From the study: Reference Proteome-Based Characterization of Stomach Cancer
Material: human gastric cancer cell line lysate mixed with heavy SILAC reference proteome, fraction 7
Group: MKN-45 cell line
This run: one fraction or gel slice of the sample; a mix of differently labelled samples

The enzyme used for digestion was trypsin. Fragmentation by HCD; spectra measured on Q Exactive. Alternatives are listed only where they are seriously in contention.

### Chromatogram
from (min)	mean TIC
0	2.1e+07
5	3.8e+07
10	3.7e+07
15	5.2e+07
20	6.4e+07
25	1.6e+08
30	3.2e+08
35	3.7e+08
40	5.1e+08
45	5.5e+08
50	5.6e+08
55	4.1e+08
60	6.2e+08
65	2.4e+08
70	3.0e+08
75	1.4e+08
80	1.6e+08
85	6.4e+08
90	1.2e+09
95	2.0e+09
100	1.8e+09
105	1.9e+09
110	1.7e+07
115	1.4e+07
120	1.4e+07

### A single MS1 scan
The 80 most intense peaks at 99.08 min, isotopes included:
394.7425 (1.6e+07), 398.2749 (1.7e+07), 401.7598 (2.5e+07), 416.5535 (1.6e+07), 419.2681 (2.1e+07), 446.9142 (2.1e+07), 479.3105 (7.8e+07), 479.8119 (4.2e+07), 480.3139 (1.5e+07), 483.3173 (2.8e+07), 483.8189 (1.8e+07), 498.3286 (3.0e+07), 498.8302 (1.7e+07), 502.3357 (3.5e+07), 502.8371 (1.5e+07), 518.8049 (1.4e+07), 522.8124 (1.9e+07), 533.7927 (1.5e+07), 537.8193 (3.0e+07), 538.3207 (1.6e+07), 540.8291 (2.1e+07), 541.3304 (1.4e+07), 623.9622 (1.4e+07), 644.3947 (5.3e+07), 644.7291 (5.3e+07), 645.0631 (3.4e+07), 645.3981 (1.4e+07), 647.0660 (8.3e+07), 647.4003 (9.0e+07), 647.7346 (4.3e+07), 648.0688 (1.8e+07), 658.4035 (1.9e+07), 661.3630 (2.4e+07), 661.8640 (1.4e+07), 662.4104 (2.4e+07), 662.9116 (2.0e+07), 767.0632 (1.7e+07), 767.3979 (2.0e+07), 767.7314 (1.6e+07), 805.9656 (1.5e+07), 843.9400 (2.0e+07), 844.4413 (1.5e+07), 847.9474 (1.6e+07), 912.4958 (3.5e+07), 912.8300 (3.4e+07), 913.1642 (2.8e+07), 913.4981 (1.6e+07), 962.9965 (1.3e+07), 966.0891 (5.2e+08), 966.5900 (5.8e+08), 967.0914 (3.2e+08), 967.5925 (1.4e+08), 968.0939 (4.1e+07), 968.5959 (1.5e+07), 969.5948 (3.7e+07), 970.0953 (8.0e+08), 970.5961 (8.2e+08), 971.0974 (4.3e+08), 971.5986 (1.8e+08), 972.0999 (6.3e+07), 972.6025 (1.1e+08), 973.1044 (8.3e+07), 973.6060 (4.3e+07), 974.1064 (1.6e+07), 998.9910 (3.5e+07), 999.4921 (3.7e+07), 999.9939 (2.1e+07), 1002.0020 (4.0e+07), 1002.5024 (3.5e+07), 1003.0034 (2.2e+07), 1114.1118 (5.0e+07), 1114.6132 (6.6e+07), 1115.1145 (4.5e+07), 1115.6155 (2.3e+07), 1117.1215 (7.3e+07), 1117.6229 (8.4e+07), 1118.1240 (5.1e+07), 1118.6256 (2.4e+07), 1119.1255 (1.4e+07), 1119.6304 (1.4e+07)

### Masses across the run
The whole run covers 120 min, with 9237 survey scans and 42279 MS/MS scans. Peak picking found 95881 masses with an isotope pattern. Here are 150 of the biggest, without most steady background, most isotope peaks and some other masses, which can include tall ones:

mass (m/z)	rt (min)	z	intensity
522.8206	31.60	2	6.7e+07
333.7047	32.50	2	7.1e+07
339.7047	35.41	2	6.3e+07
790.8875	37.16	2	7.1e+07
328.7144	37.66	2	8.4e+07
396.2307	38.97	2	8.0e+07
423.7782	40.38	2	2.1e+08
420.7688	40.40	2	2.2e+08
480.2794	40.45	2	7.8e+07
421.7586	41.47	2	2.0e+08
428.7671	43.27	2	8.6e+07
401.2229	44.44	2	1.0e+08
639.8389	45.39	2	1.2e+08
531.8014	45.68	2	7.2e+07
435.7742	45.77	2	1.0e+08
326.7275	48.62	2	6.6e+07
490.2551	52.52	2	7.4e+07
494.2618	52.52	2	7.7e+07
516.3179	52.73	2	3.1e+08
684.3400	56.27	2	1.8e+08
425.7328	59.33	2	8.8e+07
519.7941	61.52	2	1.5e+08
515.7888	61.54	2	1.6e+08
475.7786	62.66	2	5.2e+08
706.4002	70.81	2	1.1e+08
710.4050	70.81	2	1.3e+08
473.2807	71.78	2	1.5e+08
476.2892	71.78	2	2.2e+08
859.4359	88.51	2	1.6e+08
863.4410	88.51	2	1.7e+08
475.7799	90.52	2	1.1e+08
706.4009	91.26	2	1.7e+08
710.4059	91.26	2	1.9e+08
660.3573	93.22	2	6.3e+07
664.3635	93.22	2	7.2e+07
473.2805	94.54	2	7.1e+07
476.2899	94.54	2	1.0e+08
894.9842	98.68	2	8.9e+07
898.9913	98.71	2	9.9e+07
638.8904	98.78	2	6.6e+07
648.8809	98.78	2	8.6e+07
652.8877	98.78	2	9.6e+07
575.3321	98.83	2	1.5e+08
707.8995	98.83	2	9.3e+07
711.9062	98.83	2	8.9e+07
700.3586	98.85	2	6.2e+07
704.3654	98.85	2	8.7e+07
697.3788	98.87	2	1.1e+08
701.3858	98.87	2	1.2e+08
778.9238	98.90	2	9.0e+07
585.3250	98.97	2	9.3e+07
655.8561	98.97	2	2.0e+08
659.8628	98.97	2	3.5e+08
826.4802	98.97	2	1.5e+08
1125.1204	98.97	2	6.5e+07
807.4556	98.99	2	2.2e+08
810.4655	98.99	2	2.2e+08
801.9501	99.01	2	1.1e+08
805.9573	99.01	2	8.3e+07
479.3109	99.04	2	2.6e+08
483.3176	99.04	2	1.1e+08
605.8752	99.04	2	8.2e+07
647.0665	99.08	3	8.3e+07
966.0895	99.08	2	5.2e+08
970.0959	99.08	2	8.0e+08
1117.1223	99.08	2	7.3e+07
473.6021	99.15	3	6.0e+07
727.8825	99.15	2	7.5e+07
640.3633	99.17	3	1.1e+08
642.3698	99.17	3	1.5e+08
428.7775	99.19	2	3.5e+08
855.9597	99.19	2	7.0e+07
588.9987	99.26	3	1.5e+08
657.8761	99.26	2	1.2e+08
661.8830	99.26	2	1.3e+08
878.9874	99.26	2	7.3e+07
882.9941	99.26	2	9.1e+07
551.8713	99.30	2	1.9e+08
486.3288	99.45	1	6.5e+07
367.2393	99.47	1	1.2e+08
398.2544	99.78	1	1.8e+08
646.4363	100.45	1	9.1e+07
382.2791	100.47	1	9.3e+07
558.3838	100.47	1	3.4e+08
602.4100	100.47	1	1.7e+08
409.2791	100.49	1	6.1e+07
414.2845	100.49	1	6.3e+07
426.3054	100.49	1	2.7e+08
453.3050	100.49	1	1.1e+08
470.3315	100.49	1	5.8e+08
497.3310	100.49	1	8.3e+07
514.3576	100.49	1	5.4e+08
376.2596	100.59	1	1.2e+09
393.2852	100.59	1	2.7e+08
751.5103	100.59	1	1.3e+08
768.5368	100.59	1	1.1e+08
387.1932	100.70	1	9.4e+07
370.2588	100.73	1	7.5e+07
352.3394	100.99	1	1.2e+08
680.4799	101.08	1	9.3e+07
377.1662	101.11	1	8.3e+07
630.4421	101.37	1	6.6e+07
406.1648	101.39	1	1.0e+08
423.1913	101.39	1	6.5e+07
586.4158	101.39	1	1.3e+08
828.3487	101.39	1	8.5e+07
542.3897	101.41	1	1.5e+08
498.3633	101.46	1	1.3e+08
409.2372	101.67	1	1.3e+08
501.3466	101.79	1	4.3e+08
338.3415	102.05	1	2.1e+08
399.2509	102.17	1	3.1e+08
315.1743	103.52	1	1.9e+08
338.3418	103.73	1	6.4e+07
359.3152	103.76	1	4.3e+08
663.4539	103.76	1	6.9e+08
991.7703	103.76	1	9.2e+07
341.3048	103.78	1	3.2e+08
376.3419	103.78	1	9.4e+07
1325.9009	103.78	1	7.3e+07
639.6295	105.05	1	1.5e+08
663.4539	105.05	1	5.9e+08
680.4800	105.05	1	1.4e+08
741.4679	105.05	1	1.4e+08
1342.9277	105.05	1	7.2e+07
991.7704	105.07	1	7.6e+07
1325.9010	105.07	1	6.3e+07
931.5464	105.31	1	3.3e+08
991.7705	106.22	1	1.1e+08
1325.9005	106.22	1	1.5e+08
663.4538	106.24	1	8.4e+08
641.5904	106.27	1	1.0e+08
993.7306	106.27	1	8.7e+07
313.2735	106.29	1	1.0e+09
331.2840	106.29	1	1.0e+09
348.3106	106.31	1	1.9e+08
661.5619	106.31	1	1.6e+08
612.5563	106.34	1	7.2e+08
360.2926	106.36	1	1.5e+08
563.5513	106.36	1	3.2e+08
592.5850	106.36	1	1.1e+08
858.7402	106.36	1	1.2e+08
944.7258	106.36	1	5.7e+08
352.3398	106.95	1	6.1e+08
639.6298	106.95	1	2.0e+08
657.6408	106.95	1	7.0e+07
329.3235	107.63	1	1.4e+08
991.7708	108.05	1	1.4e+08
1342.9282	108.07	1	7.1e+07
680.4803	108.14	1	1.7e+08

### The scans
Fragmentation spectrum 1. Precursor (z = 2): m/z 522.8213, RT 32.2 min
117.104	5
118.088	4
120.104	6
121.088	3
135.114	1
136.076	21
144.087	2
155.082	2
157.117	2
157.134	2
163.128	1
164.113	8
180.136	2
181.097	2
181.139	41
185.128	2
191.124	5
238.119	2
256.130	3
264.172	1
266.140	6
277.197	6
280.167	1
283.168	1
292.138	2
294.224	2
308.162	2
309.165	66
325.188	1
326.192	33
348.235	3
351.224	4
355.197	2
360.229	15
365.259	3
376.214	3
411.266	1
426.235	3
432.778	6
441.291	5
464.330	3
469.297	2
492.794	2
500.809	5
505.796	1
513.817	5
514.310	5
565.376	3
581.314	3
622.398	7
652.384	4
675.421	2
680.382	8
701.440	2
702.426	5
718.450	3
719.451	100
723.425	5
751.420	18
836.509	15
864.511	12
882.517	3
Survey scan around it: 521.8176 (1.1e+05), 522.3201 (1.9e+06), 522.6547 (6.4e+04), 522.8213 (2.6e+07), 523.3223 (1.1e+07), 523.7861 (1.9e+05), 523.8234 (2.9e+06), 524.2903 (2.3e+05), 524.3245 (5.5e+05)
Suggested sequence: YR(+6)PGTVALR(+6) (near certain, 99%)
Ions assigned: 136.08: imm. Y | 155.08: int PG | 157.13: int AL-CO | 163.13: y1-H2O | 164.11: y1-NH3 | 181.14: y1 | 185.13: int AL | 238.12: int PGT-H2O | 256.13: int PGT | 277.20: y2-NH3 | 294.22: y2 | 309.17: b2-NH3 | 326.19: b2 | 348.24: y3-NH3 | 351.22: y7-H2O 2+ | 355.20: int PGTV | 360.23: y7 2+ | 365.26: y3 | 376.21: b7 2+ | 426.24: int PGTVA | 432.78: y8-NH3 2+ | 441.29: y8 2+ | 464.33: y4 | 513.82: precursor-H2O 2+ | 514.31: precursor-NH3 2+ | 565.38: y5 | 581.31: b5 | 622.40: y6 | 652.38: a6 | 680.38: b6 | 701.44: y7-H2O | 702.43: y7-NH3 | 719.45: y7 | 723.43: a7 | 751.42: b7 | 836.51: a8 | 864.51: b8

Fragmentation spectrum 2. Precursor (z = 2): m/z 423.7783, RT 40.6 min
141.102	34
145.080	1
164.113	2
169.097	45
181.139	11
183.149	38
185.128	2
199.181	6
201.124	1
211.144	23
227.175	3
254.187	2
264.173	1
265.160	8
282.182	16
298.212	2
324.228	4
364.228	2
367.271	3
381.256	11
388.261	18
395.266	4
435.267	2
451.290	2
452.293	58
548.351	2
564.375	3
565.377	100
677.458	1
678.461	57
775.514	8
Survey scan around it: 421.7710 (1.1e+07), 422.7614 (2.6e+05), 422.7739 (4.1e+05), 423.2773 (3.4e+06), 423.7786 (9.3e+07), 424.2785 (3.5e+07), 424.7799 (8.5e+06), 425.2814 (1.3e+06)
Suggested sequence: APIIAVTR(+6) (near certain, 99%)
Ions assigned: 141.10: a2 | 164.11: y1-NH3 | 169.10: b2 | 181.14: y1 | 183.15: int PI-CO | 185.13: int IA | 199.18: int II-CO | 201.12: int VT | 211.14: int PI | 227.18: int II | 254.19: a3 | 264.17: b3-H2O | 265.16: y2-NH3 | 282.18: b3 | 298.21: int IIA | 324.23: int PII | 364.23: y3-NH3 | 367.27: a4 | 381.26: y3 | 388.26: y7 2+ | 395.27: b4 | 435.27: y4-NH3 | 452.29: y4 | 548.35: y5-NH3 | 565.38: b6 | 678.46: y6 | 775.51: y7

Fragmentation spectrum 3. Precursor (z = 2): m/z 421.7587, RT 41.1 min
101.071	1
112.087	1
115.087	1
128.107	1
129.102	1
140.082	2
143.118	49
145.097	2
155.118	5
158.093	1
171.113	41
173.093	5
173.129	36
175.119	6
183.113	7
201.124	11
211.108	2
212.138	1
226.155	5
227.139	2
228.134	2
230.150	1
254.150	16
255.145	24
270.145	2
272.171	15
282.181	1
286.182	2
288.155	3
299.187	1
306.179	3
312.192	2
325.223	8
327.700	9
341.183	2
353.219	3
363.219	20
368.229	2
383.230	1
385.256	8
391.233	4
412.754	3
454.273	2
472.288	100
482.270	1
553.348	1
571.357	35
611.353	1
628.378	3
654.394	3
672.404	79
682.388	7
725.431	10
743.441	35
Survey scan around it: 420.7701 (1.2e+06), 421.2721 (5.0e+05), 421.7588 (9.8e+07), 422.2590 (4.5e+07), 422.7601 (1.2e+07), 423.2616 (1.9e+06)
Suggested sequence: VATVSLPR (near certain, 99%)
Ions assigned: 112.09: imm. R-NH3 | 143.12: a2 | 145.10: int AT-CO | 158.09: y1-NH3 | 171.11: b2 | 173.09: int AT | 173.13: int TV-CO | 175.12: y1 | 183.11: int TV-H2O | 201.12: int TV | 228.13: y4-NH3 2+ | 254.15: b3-H2O | 255.15: y2-NH3 | 270.15: int TVS-H2O | 272.17: y2 | 286.18: y5 2+ | 288.16: int TVS | 327.70: y6-H2O 2+ | 353.22: b4-H2O | 363.22: y7-H2O 2+ | 368.23: y3-NH3 | 385.26: y3 | 412.75: precursor-H2O 2+ | 454.27: y4-H2O | 472.29: y4 | 553.35: y5-H2O | 571.36: y5 | 654.39: y6-H2O | 672.40: y6 | 725.43: y7-H2O | 743.44: y7

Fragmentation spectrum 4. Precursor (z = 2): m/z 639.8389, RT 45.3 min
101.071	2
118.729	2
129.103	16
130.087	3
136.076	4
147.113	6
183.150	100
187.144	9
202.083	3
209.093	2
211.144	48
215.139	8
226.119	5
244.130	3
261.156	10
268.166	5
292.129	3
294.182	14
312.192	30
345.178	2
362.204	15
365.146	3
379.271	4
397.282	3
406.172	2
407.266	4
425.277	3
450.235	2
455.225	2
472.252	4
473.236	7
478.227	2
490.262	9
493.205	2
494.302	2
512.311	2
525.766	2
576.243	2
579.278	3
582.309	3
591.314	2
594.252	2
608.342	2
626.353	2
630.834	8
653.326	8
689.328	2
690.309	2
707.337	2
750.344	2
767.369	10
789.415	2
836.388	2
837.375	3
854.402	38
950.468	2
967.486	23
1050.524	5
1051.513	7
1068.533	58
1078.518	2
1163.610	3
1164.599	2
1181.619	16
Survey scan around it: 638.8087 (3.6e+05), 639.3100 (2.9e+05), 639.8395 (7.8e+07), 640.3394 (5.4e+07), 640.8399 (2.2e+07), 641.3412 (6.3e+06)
Suggested sequence: PLTLSNYQTNK (near certain, 99%)
Ions assigned: 101.07: imm. Q | 129.10: y1-H2O | 130.09: y1-NH3 | 136.08: imm. Y | 147.11: y1 | 183.15: a2 | 187.14: int LT-CO | 202.08: int SN | 211.14: b2 | 215.14: int LT | 244.13: y2-NH3 | 261.16: y2 | 292.13: int YQ | 294.18: b3-H2O | 312.19: b3 | 345.18: y3-NH3 | 362.20: y3 | 365.15: int SNY | 397.28: a4 | 406.17: int NYQ | 407.27: b4-H2O | 425.28: b4 | 472.25: y4-H2O | 473.24: y4-NH3 | 478.23: int LSNY | 490.26: y4 | 493.21: int SNYQ | 494.30: b5-H2O | 512.31: b5 | 525.77: y9-H2O 2+ | 582.31: y10-H2O 2+ | 591.31: y10 2+ | 608.34: b6-H2O | 626.35: b6 | 630.83: precursor-H2O 2+ | 653.33: y5 | 750.34: y6-NH3 | 767.37: y6 | 789.42: b7 | 836.39: y7-H2O | 837.38: y7-NH3 | 854.40: y7 | 950.47: y8-NH3 | 967.49: y8 | 1050.52: y9-H2O | 1051.51: y9-NH3 | 1068.53: y9 | 1163.61: y10-H2O | 1164.60: y10-NH3 | 1181.62: y10

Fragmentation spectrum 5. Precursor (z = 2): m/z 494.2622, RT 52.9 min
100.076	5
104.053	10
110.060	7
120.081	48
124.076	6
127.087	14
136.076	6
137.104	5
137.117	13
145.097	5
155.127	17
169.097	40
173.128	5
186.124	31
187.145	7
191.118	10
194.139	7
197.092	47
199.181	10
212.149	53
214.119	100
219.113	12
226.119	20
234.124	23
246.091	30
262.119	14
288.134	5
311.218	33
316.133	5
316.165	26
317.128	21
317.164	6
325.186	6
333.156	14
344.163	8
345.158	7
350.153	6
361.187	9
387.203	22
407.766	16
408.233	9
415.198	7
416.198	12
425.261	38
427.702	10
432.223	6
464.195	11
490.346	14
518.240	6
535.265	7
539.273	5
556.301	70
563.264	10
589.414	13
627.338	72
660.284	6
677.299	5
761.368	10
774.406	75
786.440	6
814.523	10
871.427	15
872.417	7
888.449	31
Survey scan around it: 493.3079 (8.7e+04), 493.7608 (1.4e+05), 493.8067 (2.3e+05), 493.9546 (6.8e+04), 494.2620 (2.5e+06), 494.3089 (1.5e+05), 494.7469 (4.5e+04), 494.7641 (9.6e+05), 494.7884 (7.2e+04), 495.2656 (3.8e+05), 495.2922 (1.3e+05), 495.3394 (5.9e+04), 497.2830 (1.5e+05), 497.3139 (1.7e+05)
Suggested sequence: VNFAHFPR (very likely, 90%)
Ions assigned: 120.08: imm. F | 186.12: a2 | 191.12: int FA-CO | 197.09: b2-NH3 | 214.12: b2 | 219.11: int FA | 234.12: int NF-CO | 262.12: int NF | 333.16: int NFA | 344.16: b3-NH3 | 361.19: b3 | 415.20: b4-NH3 | 432.22: b4 | 539.27: y4-NH3 | 556.30: y4 | 627.34: y5 | 774.41: y6 | 871.43: y7-NH3 | 888.45: y7

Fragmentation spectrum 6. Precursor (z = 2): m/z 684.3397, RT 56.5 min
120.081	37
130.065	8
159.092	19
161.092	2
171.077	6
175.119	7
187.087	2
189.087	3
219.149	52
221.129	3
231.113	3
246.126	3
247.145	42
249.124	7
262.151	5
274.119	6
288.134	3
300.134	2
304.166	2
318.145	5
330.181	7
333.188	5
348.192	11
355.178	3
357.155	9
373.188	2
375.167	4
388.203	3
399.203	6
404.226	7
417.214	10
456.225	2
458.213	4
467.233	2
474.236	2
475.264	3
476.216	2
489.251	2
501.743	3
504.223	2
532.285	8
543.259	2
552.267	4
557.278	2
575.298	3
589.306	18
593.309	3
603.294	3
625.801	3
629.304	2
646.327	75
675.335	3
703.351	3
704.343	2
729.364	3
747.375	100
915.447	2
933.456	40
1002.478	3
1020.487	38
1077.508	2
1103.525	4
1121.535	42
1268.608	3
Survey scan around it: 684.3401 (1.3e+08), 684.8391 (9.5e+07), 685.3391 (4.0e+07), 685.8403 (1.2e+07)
Suggested sequence: VFTSWTGGGAAASR (near certain, 99%)
Ions assigned: 120.08: imm. F | 159.09: imm. W | 161.09: int TS-CO | 171.08: int TS-H2O | 175.12: y1 | 189.09: int TS | 219.15: a2 | 221.13: int FT-CO | 231.11: int FT-H2O | 246.13: int SW-CO | 247.15: b2 | 249.12: int FT | 262.15: y2 | 274.12: int SW | 288.13: int WT | 330.18: b3-H2O | 333.19: y3 | 348.19: b3 | 357.16: int TSW-H2O | 375.17: int TSW | 404.23: y4 | 417.21: b4-H2O | 467.23: y10 2+ | 475.26: y5 | 476.22: int TSWT | 501.74: y11-H2O 2+ | 532.29: y6 | 552.27: y12-H2O 2+ | 589.31: y7 | 603.29: b5-H2O | 625.80: y13-H2O 2+ | 629.30: y8-NH3 | 646.33: y8 | 675.34: precursor-H2O 2+ | 704.34: b6-H2O | 729.36: y9-H2O | 747.38: y9 | 915.45: y10-H2O | 933.46: y10 | 1002.48: y11-H2O | 1020.49: y11 | 1103.53: y12-H2O | 1121.54: y12 | 1268.61: y13

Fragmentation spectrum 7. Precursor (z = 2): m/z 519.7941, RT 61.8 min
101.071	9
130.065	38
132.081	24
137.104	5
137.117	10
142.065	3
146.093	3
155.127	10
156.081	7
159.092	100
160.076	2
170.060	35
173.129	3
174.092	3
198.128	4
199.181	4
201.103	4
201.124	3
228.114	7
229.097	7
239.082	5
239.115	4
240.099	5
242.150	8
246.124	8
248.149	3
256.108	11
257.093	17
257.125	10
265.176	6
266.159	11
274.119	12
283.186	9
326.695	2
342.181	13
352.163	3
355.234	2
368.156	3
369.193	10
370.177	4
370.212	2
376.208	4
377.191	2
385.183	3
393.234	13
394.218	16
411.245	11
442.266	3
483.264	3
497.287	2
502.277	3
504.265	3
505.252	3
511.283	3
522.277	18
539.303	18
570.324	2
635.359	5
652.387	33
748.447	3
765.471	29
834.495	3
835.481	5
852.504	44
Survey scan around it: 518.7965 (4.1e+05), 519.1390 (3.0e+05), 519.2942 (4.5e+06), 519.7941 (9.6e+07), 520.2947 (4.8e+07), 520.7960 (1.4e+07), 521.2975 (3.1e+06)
Suggested sequence: WSLLQQQK(+8) (near certain, 99%)
Ions assigned: 101.07: imm. Q | 137.12: y1-H2O | 155.13: y1 | 159.09: imm. W | 173.13: int SL-CO | 201.12: int SL | 242.15: int LQ | 246.12: a2 | 256.11: b2-H2O | 257.13: int QQ | 265.18: y2-H2O | 266.16: y2-NH3 | 274.12: b2 | 283.19: y2 | 326.70: y5 2+ | 355.23: int LLQ | 369.19: b3-H2O | 370.21: int LQQ | 385.18: int QQQ | 393.23: y3-H2O | 394.22: y3-NH3 | 411.25: y3 | 442.27: int SLLQ | 511.28: precursor-NH3 2+ | 522.28: y4-NH3 | 539.30: y4 | 635.36: y5-NH3 | 652.39: y5 | 748.45: y6-NH3 | 765.47: y6 | 834.50: y7-H2O | 835.48: y7-NH3 | 852.50: y7

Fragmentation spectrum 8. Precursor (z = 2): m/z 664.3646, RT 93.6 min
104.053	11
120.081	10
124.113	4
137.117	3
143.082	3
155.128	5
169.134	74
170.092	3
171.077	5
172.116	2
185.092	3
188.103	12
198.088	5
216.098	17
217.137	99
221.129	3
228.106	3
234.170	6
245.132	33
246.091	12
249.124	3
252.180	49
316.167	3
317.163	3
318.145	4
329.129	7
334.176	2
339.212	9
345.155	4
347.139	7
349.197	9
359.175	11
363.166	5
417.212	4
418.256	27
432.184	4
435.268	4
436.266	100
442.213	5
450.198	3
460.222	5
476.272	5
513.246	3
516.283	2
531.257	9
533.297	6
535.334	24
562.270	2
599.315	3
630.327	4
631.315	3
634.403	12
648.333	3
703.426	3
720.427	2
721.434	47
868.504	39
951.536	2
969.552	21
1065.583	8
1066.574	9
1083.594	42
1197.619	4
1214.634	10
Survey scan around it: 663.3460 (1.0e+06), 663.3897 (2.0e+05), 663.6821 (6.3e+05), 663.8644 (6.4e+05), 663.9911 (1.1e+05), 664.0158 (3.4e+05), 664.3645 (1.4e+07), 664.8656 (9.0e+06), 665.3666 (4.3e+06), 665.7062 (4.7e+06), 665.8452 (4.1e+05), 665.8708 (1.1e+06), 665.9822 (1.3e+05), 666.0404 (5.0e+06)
Suggested sequence: IMNTFSVVPSPK(+8) (near certain, 99%)
Ions assigned: 104.05: imm. M | 120.08: imm. F | 137.12: y1-H2O | 155.13: y1 | 185.09: int PS | 188.10: int NT-CO | 198.09: int NT-H2O | 216.10: int NT | 217.14: a2 | 221.13: int TF-CO | 234.17: y2-H2O | 245.13: b2 | 246.09: int MN | 249.12: int TF | 252.18: y2 | 316.17: int FSV-H2O | 329.13: int MNT-H2O | 334.18: int FSV | 339.21: y3 | 345.16: int NTF-H2O | 347.14: int MNT | 359.18: b3 | 363.17: int NTF | 418.26: y4-H2O | 436.27: y4 | 442.21: b4-H2O | 450.20: int NTFS | 460.22: b4 | 476.27: y9-H2O 2+ | 533.30: y10-H2O 2+ | 535.33: y5 | 634.40: y6 | 703.43: y7-H2O | 721.43: y7 | 868.50: y8 | 951.54: y9-H2O | 969.55: y9 | 1065.58: y10-H2O | 1066.57: y10-NH3 | 1083.59: y10 | 1214.63: y11

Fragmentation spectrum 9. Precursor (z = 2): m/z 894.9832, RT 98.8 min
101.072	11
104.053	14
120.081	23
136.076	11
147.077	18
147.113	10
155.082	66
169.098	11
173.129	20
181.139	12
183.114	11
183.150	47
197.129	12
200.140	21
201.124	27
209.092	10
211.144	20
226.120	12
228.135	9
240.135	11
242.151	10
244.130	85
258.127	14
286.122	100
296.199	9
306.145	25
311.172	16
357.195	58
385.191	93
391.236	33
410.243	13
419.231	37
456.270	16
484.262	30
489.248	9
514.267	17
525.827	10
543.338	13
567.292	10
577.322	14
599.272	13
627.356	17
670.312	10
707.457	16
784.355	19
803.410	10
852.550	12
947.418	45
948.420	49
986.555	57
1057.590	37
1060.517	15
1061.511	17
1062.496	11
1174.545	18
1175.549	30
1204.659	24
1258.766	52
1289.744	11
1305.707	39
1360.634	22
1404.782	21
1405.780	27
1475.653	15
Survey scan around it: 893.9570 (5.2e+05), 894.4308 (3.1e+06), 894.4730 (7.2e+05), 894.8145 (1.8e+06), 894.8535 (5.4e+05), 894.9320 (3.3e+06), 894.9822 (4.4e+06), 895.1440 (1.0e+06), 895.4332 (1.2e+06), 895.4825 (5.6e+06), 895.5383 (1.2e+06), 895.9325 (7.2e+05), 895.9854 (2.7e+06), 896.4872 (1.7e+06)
Suggested sequence: PGMVVTFAPVNVTTEVK (near certain, 99%)
Ions assigned: 104.05: imm. M | 120.08: imm. F | 147.11: y1 | 155.08: b2 | 258.13: a3 | 286.12: b3 | 311.17: int PVN | 357.20: a4 | 385.19: b4 | 410.24: int PVNV | 419.23: int VTFA | 484.26: b5 | 567.29: b6-H2O | 577.32: y5 | 803.41: b8 | 986.56: y9 | 1057.59: y10 | 1204.66: y11 | 1305.71: y12 | 1404.78: y13 | 1405.78: y13 isotope

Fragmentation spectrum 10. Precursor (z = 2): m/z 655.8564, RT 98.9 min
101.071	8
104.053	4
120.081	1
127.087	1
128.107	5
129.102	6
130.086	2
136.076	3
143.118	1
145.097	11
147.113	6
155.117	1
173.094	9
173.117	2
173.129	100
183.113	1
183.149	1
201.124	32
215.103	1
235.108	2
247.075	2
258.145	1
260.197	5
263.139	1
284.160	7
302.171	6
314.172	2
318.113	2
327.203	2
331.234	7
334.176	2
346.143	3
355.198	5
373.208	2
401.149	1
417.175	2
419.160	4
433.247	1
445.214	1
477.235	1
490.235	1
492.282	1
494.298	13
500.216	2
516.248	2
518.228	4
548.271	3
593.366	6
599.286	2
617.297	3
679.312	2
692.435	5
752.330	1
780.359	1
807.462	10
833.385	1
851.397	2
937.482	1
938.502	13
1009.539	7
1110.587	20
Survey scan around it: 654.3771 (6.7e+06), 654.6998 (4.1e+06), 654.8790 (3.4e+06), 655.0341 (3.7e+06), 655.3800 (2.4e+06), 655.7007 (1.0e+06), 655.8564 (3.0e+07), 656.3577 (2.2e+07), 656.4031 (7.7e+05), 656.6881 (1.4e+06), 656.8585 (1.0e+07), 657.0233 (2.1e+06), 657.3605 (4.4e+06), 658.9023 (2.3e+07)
Suggested sequence: TVTAMDVVYALK (near certain, 99%)
Ions assigned: 104.05: imm. M | 129.10: y1-H2O | 130.09: y1-NH3 | 136.08: imm. Y | 145.10: int TA-CO | 147.11: y1 | 173.09: int TA | 173.13: a2 | 183.11: b2-H2O | 201.12: b2 | 215.10: int DV | 235.11: int YA | 247.08: int MD | 260.20: y2 | 263.14: int VY | 284.16: b3-H2O | 302.17: b3 | 314.17: int DVV | 318.11: int AMD | 331.23: y3 | 334.18: int VYA | 346.14: int MDV | 355.20: b4-H2O | 373.21: b4 | 419.16: int TAMD | 433.25: int VVYA | 445.21: int MDVV | 477.24: int DVVY | 494.30: y4 | 593.37: y5 | 692.44: y6 | 807.46: y7 | 938.50: y8 | 1009.54: y9 | 1110.59: y10

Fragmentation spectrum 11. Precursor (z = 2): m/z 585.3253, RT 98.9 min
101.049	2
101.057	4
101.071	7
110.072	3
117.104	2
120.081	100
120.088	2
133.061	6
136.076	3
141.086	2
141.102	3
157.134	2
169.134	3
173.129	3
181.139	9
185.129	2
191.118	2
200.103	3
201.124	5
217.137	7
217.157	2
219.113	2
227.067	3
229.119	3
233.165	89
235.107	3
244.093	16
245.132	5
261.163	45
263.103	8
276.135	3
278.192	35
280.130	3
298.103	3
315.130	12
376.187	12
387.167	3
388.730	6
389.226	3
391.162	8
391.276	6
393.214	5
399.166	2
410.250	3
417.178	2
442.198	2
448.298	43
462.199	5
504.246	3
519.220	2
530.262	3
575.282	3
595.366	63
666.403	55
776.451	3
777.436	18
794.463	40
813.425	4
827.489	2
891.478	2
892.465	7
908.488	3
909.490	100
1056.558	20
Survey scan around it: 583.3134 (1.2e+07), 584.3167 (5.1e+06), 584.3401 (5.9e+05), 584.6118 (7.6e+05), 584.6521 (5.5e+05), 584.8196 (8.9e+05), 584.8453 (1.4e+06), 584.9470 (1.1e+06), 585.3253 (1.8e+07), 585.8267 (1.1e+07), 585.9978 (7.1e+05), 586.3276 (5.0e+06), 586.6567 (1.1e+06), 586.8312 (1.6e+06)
Suggested sequence: LFDQAFGLPR(+6) (near certain, 99%)
Ions assigned: 101.07: imm. Q | 120.08: imm. F | 181.14: y1 | 191.12: int AF-CO | 200.10: int QA | 219.11: int AF | 233.17: a2 | 235.11: int FD-CO | 244.09: int DQ | 261.16: b2 | 263.10: int FD | 276.14: int AFG | 278.19: y2 | 315.13: int DQA | 376.19: b3 | 391.16: int FDQ | 391.28: y3 | 448.30: y4 | 462.20: int FDQA | 504.25: b4 | 575.28: b5 | 595.37: y5 | 666.40: y6 | 777.44: y7-NH3 | 794.46: y7 | 891.48: y8-H2O | 892.47: b8 | 909.49: y8 | 1056.56: y9

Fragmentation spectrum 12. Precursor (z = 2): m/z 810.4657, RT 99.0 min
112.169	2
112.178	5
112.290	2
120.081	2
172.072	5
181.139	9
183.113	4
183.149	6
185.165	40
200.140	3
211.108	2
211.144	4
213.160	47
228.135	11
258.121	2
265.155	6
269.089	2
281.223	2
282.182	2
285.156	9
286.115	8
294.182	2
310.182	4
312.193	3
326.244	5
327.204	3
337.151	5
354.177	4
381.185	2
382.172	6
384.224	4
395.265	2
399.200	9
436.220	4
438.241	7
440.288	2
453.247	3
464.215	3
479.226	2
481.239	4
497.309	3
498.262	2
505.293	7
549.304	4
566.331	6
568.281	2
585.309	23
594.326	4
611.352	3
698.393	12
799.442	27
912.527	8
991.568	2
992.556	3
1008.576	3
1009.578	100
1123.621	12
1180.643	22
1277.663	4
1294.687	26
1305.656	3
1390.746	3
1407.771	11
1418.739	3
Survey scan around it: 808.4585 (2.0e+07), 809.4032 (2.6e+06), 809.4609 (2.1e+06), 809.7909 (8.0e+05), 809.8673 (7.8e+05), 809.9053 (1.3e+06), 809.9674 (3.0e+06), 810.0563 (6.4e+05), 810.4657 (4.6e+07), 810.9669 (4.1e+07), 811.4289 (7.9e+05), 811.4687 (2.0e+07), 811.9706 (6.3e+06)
Suggested sequence: LVINGNPITIFQER(+6) (near certain, 99%)
Ions assigned: 120.08: imm. F | 172.07: int NG | 181.14: y1 | 183.15: int PI-CO | 185.17: a2 | 200.14: int IN-CO | 211.14: int PI | 213.16: b2 | 228.14: int IN | 285.16: int ING | 286.12: int NGN | 294.18: int PIT-H2O | 310.18: y2 | 312.19: int PIT | 326.24: b3 | 327.20: int VIN | 384.22: int VING | 399.20: int INGN | 438.24: y3 | 440.29: b4 | 497.31: b5 | 505.29: y8 2+ | 568.28: y4-NH3 | 585.31: y4 | 594.33: b6-NH3 | 611.35: b6 | 698.39: y5 | 799.44: y6 | 912.53: y7 | 991.57: y8-H2O | 992.56: y8-NH3 | 1009.58: y8 | 1123.62: y9 | 1180.64: y10 | 1277.66: y11-NH3 | 1294.69: y11 | 1390.75: y12-NH3 | 1407.77: y12

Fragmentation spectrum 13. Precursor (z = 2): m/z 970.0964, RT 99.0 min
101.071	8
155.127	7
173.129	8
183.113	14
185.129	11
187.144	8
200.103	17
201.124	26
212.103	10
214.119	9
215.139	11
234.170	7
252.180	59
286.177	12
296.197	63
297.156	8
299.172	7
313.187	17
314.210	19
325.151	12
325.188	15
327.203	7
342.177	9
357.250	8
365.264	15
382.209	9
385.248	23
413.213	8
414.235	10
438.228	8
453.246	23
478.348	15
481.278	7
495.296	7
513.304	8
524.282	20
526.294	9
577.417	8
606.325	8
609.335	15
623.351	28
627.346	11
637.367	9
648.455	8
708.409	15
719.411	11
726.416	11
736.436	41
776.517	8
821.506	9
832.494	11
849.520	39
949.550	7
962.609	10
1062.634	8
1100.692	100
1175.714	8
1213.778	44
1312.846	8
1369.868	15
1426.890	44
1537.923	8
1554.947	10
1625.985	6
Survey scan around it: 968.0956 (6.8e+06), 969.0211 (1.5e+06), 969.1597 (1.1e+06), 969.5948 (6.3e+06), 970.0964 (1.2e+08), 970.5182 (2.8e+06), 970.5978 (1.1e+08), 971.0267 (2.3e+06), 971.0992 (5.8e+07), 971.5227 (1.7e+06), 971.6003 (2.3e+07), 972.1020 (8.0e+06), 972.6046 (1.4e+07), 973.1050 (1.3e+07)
Suggested sequence: VTIAQGGVLPNIQAVLLPK(+8) (near certain, 99%)
Ions assigned: 101.07: imm. Q | 155.13: y1 | 173.13: a2 | 183.11: b2-H2O | 185.13: int IA | 187.14: int TI-CO | 200.10: int AQ | 201.12: b2 | 212.10: int PN | 214.12: int GGV | 215.14: int TI | 234.17: y2-H2O | 252.18: y2 | 286.18: int TIA | 296.20: b3-H2O | 299.17: int QAV | 313.19: int IAQ | 314.21: b3 | 325.19: int LPN | 327.20: int GGVL | 342.18: int QGGV | 357.25: a4 | 365.26: y3 | 385.25: b4 | 414.24: int TIAQ | 453.25: int PNIQ | 478.35: y4 | 495.30: b5-H2O | 513.30: b5 | 524.28: int PNIQA | 577.42: y5 | 609.34: b7-H2O | 623.35: int PNIQAV | 627.35: b7 | 648.46: y6 | 708.41: b8-H2O | 726.42: b8 | 776.52: y7 | 1100.69: y10 | 1213.78: y11 | 1312.85: y12 | 1369.87: y13 | 1426.89: y14 | 1537.92: y15-NH3 | 1554.95: y15 | 1625.99: y16

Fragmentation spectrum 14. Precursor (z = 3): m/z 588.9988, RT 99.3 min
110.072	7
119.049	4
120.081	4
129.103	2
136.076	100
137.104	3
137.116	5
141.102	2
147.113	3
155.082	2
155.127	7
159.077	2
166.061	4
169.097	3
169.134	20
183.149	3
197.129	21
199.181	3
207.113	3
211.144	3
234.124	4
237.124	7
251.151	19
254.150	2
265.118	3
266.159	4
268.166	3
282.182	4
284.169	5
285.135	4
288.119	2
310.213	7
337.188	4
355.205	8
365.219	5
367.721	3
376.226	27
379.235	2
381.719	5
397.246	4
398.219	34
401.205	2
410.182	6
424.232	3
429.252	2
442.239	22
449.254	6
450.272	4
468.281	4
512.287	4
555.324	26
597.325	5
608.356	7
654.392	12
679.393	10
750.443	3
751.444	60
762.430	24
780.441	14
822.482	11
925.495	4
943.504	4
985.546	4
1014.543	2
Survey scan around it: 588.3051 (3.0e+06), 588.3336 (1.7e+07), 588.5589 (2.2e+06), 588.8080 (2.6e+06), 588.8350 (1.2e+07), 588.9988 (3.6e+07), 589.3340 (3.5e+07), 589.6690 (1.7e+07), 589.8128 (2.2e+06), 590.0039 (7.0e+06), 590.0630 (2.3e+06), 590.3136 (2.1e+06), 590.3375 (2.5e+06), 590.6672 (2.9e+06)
Suggested sequence: IHFPLATYAPVISAEK(+8) (near certain, 99%)
Ions assigned: 110.07: imm. H | 120.08: imm. F | 136.08: imm. Y | 137.12: y1-H2O | 141.10: int AP-CO | 155.13: y1 | 159.08: int SA | 169.10: int AP | 169.13: int PV-CO | 183.15: int PL-CO | 197.13: int PV | 211.14: int PL | 237.12: int TY-CO | 251.15: b2 | 265.12: int TY | 266.16: y2-H2O | 268.17: int APV | 282.18: int PLA | 284.17: y2 | 285.14: int HF | 288.12: int SAE | 310.21: int PVI | 355.21: y3 | 376.23: y7 2+ | 381.72: b7-H2O 2+ | 397.25: int PVIS | 398.22: b3 | 401.21: int ISAE | 424.23: y4-H2O | 429.25: int FPLA | 442.24: y4 | 468.28: int PVISA | 555.32: y5 | 597.33: int PVISAE | 608.36: b5 | 654.39: y6 | 679.39: b6 | 751.44: y7 | 762.43: b7-H2O | 780.44: b7 | 822.48: y8 | 925.50: b8-H2O | 943.50: b8 | 985.55: y9 | 1014.54: b9

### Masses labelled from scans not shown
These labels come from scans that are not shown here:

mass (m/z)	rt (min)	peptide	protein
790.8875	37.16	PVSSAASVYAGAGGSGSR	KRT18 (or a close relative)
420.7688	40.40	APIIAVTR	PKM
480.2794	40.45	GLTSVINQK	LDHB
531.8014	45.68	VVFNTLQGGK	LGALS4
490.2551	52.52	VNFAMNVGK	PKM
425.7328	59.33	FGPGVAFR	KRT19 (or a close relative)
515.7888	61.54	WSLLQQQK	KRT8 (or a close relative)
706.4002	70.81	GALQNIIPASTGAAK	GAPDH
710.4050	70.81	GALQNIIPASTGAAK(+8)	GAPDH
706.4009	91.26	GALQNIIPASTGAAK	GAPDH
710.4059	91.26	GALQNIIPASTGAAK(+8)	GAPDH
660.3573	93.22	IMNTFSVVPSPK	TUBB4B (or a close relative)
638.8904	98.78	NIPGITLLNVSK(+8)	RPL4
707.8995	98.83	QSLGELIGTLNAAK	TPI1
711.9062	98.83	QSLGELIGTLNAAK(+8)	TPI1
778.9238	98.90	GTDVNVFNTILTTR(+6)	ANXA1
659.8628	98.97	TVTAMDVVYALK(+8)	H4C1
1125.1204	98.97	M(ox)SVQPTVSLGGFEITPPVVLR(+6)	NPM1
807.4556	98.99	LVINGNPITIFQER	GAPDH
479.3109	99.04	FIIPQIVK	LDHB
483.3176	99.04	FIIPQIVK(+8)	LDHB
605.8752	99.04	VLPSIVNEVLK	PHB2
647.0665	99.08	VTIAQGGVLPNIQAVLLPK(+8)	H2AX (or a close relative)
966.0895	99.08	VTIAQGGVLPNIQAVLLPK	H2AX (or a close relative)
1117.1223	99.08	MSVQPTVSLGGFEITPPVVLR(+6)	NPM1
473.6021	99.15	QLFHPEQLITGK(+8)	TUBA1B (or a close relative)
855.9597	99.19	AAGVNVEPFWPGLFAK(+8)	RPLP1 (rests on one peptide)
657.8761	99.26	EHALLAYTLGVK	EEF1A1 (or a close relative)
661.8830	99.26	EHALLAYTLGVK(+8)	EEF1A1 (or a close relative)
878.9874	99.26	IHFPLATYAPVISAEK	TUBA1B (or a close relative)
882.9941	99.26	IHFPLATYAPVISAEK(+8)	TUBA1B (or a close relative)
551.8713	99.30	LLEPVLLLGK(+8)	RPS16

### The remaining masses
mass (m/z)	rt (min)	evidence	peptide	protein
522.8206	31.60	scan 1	YR(+6)PGTVALR(+6)	H3-3A (or a close relative)
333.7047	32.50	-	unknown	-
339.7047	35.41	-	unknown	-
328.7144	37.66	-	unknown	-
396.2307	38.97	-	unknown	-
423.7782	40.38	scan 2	APIIAVTR(+6)	PKM
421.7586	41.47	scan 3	VATVSLPR	Trypsin (P00761) of Sus scrofa, a contaminant
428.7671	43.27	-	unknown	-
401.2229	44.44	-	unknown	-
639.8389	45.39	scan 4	PLTLSNYQTNK	CSTB
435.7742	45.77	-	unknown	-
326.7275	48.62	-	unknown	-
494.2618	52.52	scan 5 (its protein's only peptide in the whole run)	VNFAHFPR	LRRTM1 (rests on one peptide)
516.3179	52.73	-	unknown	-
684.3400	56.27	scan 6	VFTSWTGGGAAASR	Protease 1 (P15636) of Achromobacter lyticus, a contaminant
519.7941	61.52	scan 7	WSLLQQQK(+8)	KRT8 (or a close relative)
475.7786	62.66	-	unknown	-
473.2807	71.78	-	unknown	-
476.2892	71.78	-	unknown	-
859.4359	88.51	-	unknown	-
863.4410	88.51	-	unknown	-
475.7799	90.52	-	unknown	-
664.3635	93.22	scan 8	IMNTFSVVPSPK(+8)	TUBB4B (or a close relative)
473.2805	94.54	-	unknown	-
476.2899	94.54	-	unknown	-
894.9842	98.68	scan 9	PGMVVTFAPVNVTTEVK	EEF1A1 (or a close relative)
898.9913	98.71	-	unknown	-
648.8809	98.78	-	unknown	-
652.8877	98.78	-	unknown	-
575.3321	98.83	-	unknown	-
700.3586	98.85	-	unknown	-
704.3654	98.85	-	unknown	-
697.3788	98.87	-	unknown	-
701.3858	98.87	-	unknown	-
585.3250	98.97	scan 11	LFDQAFGLPR(+6)	HSPB1
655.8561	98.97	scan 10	TVTAMDVVYALK	H4C1
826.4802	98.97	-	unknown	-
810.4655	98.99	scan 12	LVINGNPITIFQER(+6)	GAPDH
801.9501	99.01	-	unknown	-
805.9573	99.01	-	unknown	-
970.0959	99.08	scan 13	VTIAQGGVLPNIQAVLLPK(+8)	H2AX (or a close relative)
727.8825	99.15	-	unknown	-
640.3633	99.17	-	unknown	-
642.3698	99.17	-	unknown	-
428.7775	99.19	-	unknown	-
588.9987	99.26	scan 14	IHFPLATYAPVISAEK(+8)	TUBA1B (or a close relative)
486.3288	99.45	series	likely an ethoxylated polymer, one of a series with steps of C2H4O	-
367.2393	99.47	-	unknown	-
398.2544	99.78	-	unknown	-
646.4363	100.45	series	likely an ethoxylated polymer, one of a series with steps of C2H4O	-
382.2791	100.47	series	likely an ethoxylated polymer, one of a series with steps of C2H4O	-
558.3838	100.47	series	likely an ethoxylated polymer, one of a series with steps of C2H4O	-
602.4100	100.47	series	likely an ethoxylated polymer, one of a series with steps of C2H4O	-
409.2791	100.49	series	likely an ethoxylated polymer, one of a series with steps of C2H4O	-
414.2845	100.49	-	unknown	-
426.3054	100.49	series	likely an ethoxylated polymer, one of a series with steps of C2H4O	-
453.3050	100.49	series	likely an ethoxylated polymer, one of a series with steps of C2H4O	-
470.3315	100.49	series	likely an ethoxylated polymer, one of a series with steps of C2H4O	-
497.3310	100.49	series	likely an ethoxylated polymer, one of a series with steps of C2H4O	-
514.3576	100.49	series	likely an ethoxylated polymer, one of a series with steps of C2H4O	-
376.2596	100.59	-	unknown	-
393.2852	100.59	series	likely an ethoxylated polymer, one of a series with steps of C2H4O	-
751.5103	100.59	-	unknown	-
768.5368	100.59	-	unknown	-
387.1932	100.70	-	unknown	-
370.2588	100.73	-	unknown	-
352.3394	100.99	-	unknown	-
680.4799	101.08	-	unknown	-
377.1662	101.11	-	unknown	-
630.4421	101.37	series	likely an ethoxylated polymer, one of a series with steps of C2H4O	-
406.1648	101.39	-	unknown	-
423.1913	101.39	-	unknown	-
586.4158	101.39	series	likely an ethoxylated polymer, one of a series with steps of C2H4O	-
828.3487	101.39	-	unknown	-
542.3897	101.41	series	likely an ethoxylated polymer, one of a series with steps of C2H4O	-
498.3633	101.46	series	likely an ethoxylated polymer, one of a series with steps of C2H4O	-
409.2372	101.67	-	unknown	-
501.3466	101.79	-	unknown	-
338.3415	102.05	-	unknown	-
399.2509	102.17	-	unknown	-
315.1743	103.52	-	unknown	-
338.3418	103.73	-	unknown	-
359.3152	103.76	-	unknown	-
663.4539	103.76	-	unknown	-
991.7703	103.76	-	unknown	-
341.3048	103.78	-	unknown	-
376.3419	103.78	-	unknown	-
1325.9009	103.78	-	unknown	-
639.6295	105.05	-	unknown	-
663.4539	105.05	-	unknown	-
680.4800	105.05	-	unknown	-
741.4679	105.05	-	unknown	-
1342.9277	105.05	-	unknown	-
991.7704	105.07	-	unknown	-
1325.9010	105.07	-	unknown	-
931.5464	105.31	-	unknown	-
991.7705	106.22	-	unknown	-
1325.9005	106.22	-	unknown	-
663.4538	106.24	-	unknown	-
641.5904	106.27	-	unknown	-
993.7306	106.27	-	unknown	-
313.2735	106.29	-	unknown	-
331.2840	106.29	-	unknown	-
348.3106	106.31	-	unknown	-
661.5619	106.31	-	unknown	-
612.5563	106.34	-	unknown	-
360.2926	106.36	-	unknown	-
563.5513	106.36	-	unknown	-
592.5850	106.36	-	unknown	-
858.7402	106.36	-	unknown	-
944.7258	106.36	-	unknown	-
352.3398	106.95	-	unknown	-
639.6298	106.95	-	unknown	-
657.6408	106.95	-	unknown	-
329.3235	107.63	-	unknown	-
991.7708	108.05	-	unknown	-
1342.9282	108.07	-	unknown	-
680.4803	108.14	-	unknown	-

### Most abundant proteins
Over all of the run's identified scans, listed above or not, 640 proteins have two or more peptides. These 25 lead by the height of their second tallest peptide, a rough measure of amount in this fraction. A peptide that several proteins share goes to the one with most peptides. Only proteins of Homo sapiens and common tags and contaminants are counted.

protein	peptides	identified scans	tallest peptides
Histone H2AX (H2AX, P16104) (or a close relative)	4	30	8.0e+08 3.2e+08 2.2e+08
Glyceraldehyde-3-phosphate dehydrogenase (GAPDH, P04406)	12	113	2.2e+08 1.9e+08 8.7e+07
Elongation factor 1-alpha 1 (EEF1A1, P68104) (or a close relative)	9	49	2.6e+08 1.3e+08 8.9e+07
L-lactate dehydrogenase B chain (LDHB, P07195)	4	37	2.6e+08 7.8e+07 3.3e+07
Pyruvate kinase PKM (PKM, P14618)	13	96	2.2e+08 7.4e+07 1.7e+06
Tubulin beta-4B chain (TUBB4B, P68371)	9	77	1.2e+08 7.2e+07 3.2e+07
Tubulin alpha-1B chain (TUBA1B, P68363) (or a close relative)	6	15	1.5e+08 6.0e+07 1.5e+07
Heterogeneous nuclear ribonucleoproteins A2/B1 (HNRNPA2B1, P22626)	3	38	5.6e+07 4.6e+07 2.2e+06
Protease 1 (P15636, Achromobacter lyticus), a common contaminant	6	34	1.8e+08 4.6e+07 6.4e+06
Keratin, type I cytoskeletal 18 (KRT18, P05783)	19	168	7.1e+07 4.5e+07 3.5e+07
Cystatin-B (CSTB, P04080)	2	25	1.2e+08 4.4e+07
60 kDa heat shock protein, mitochondrial (HSPD1, P10809)	8	52	4.9e+07 3.7e+07 2.9e+07
Annexin A1 (ANXA1, P04083)	3	19	9.0e+07 3.7e+07 1.1e+07
Large ribosomal subunit protein uL30 (RPL7, P18124)	4	18	3.4e+07 3.4e+07 1.7e+07
Alpha-enolase (ENO1, P06733)	12	38	3.6e+07 2.9e+07 2.1e+07
Nucleophosmin (NPM1, P06748)	4	11	7.3e+07 2.9e+07 2.7e+06
Heterogeneous nuclear ribonucleoprotein K (HNRNPK, P61978)	4	64	4.3e+07 2.8e+07 6.3e+06
Elongation factor 2 (EEF2, P13639)	9	42	5.9e+07 2.7e+07 5.6e+06
L-lactate dehydrogenase A chain (LDHA, P00338)	5	42	4.8e+07 2.6e+07 2.5e+07
Heat shock protein HSP 90-beta (HSP90AB1, P08238)	8	27	3.1e+07 2.6e+07 1.3e+07
Matrin-3 (MATR3, P43243)	4	16	3.0e+07 2.6e+07 3.2e+06
10 kDa heat shock protein, mitochondrial (HSPE1, P61604)	2	34	4.6e+07 2.5e+07
Phosphoglycerate kinase 1 (PGK1, P00558)	4	60	3.1e+07 2.4e+07 2.2e+07
Filamin-B (FLNB, O75369)	20	57	2.6e+07 2.4e+07 1.2e+07
Non-selective voltage-gated ion channel VDAC1 (VDAC1, P21796)	4	24	2.8e+07 2.4e+07 1.8e+07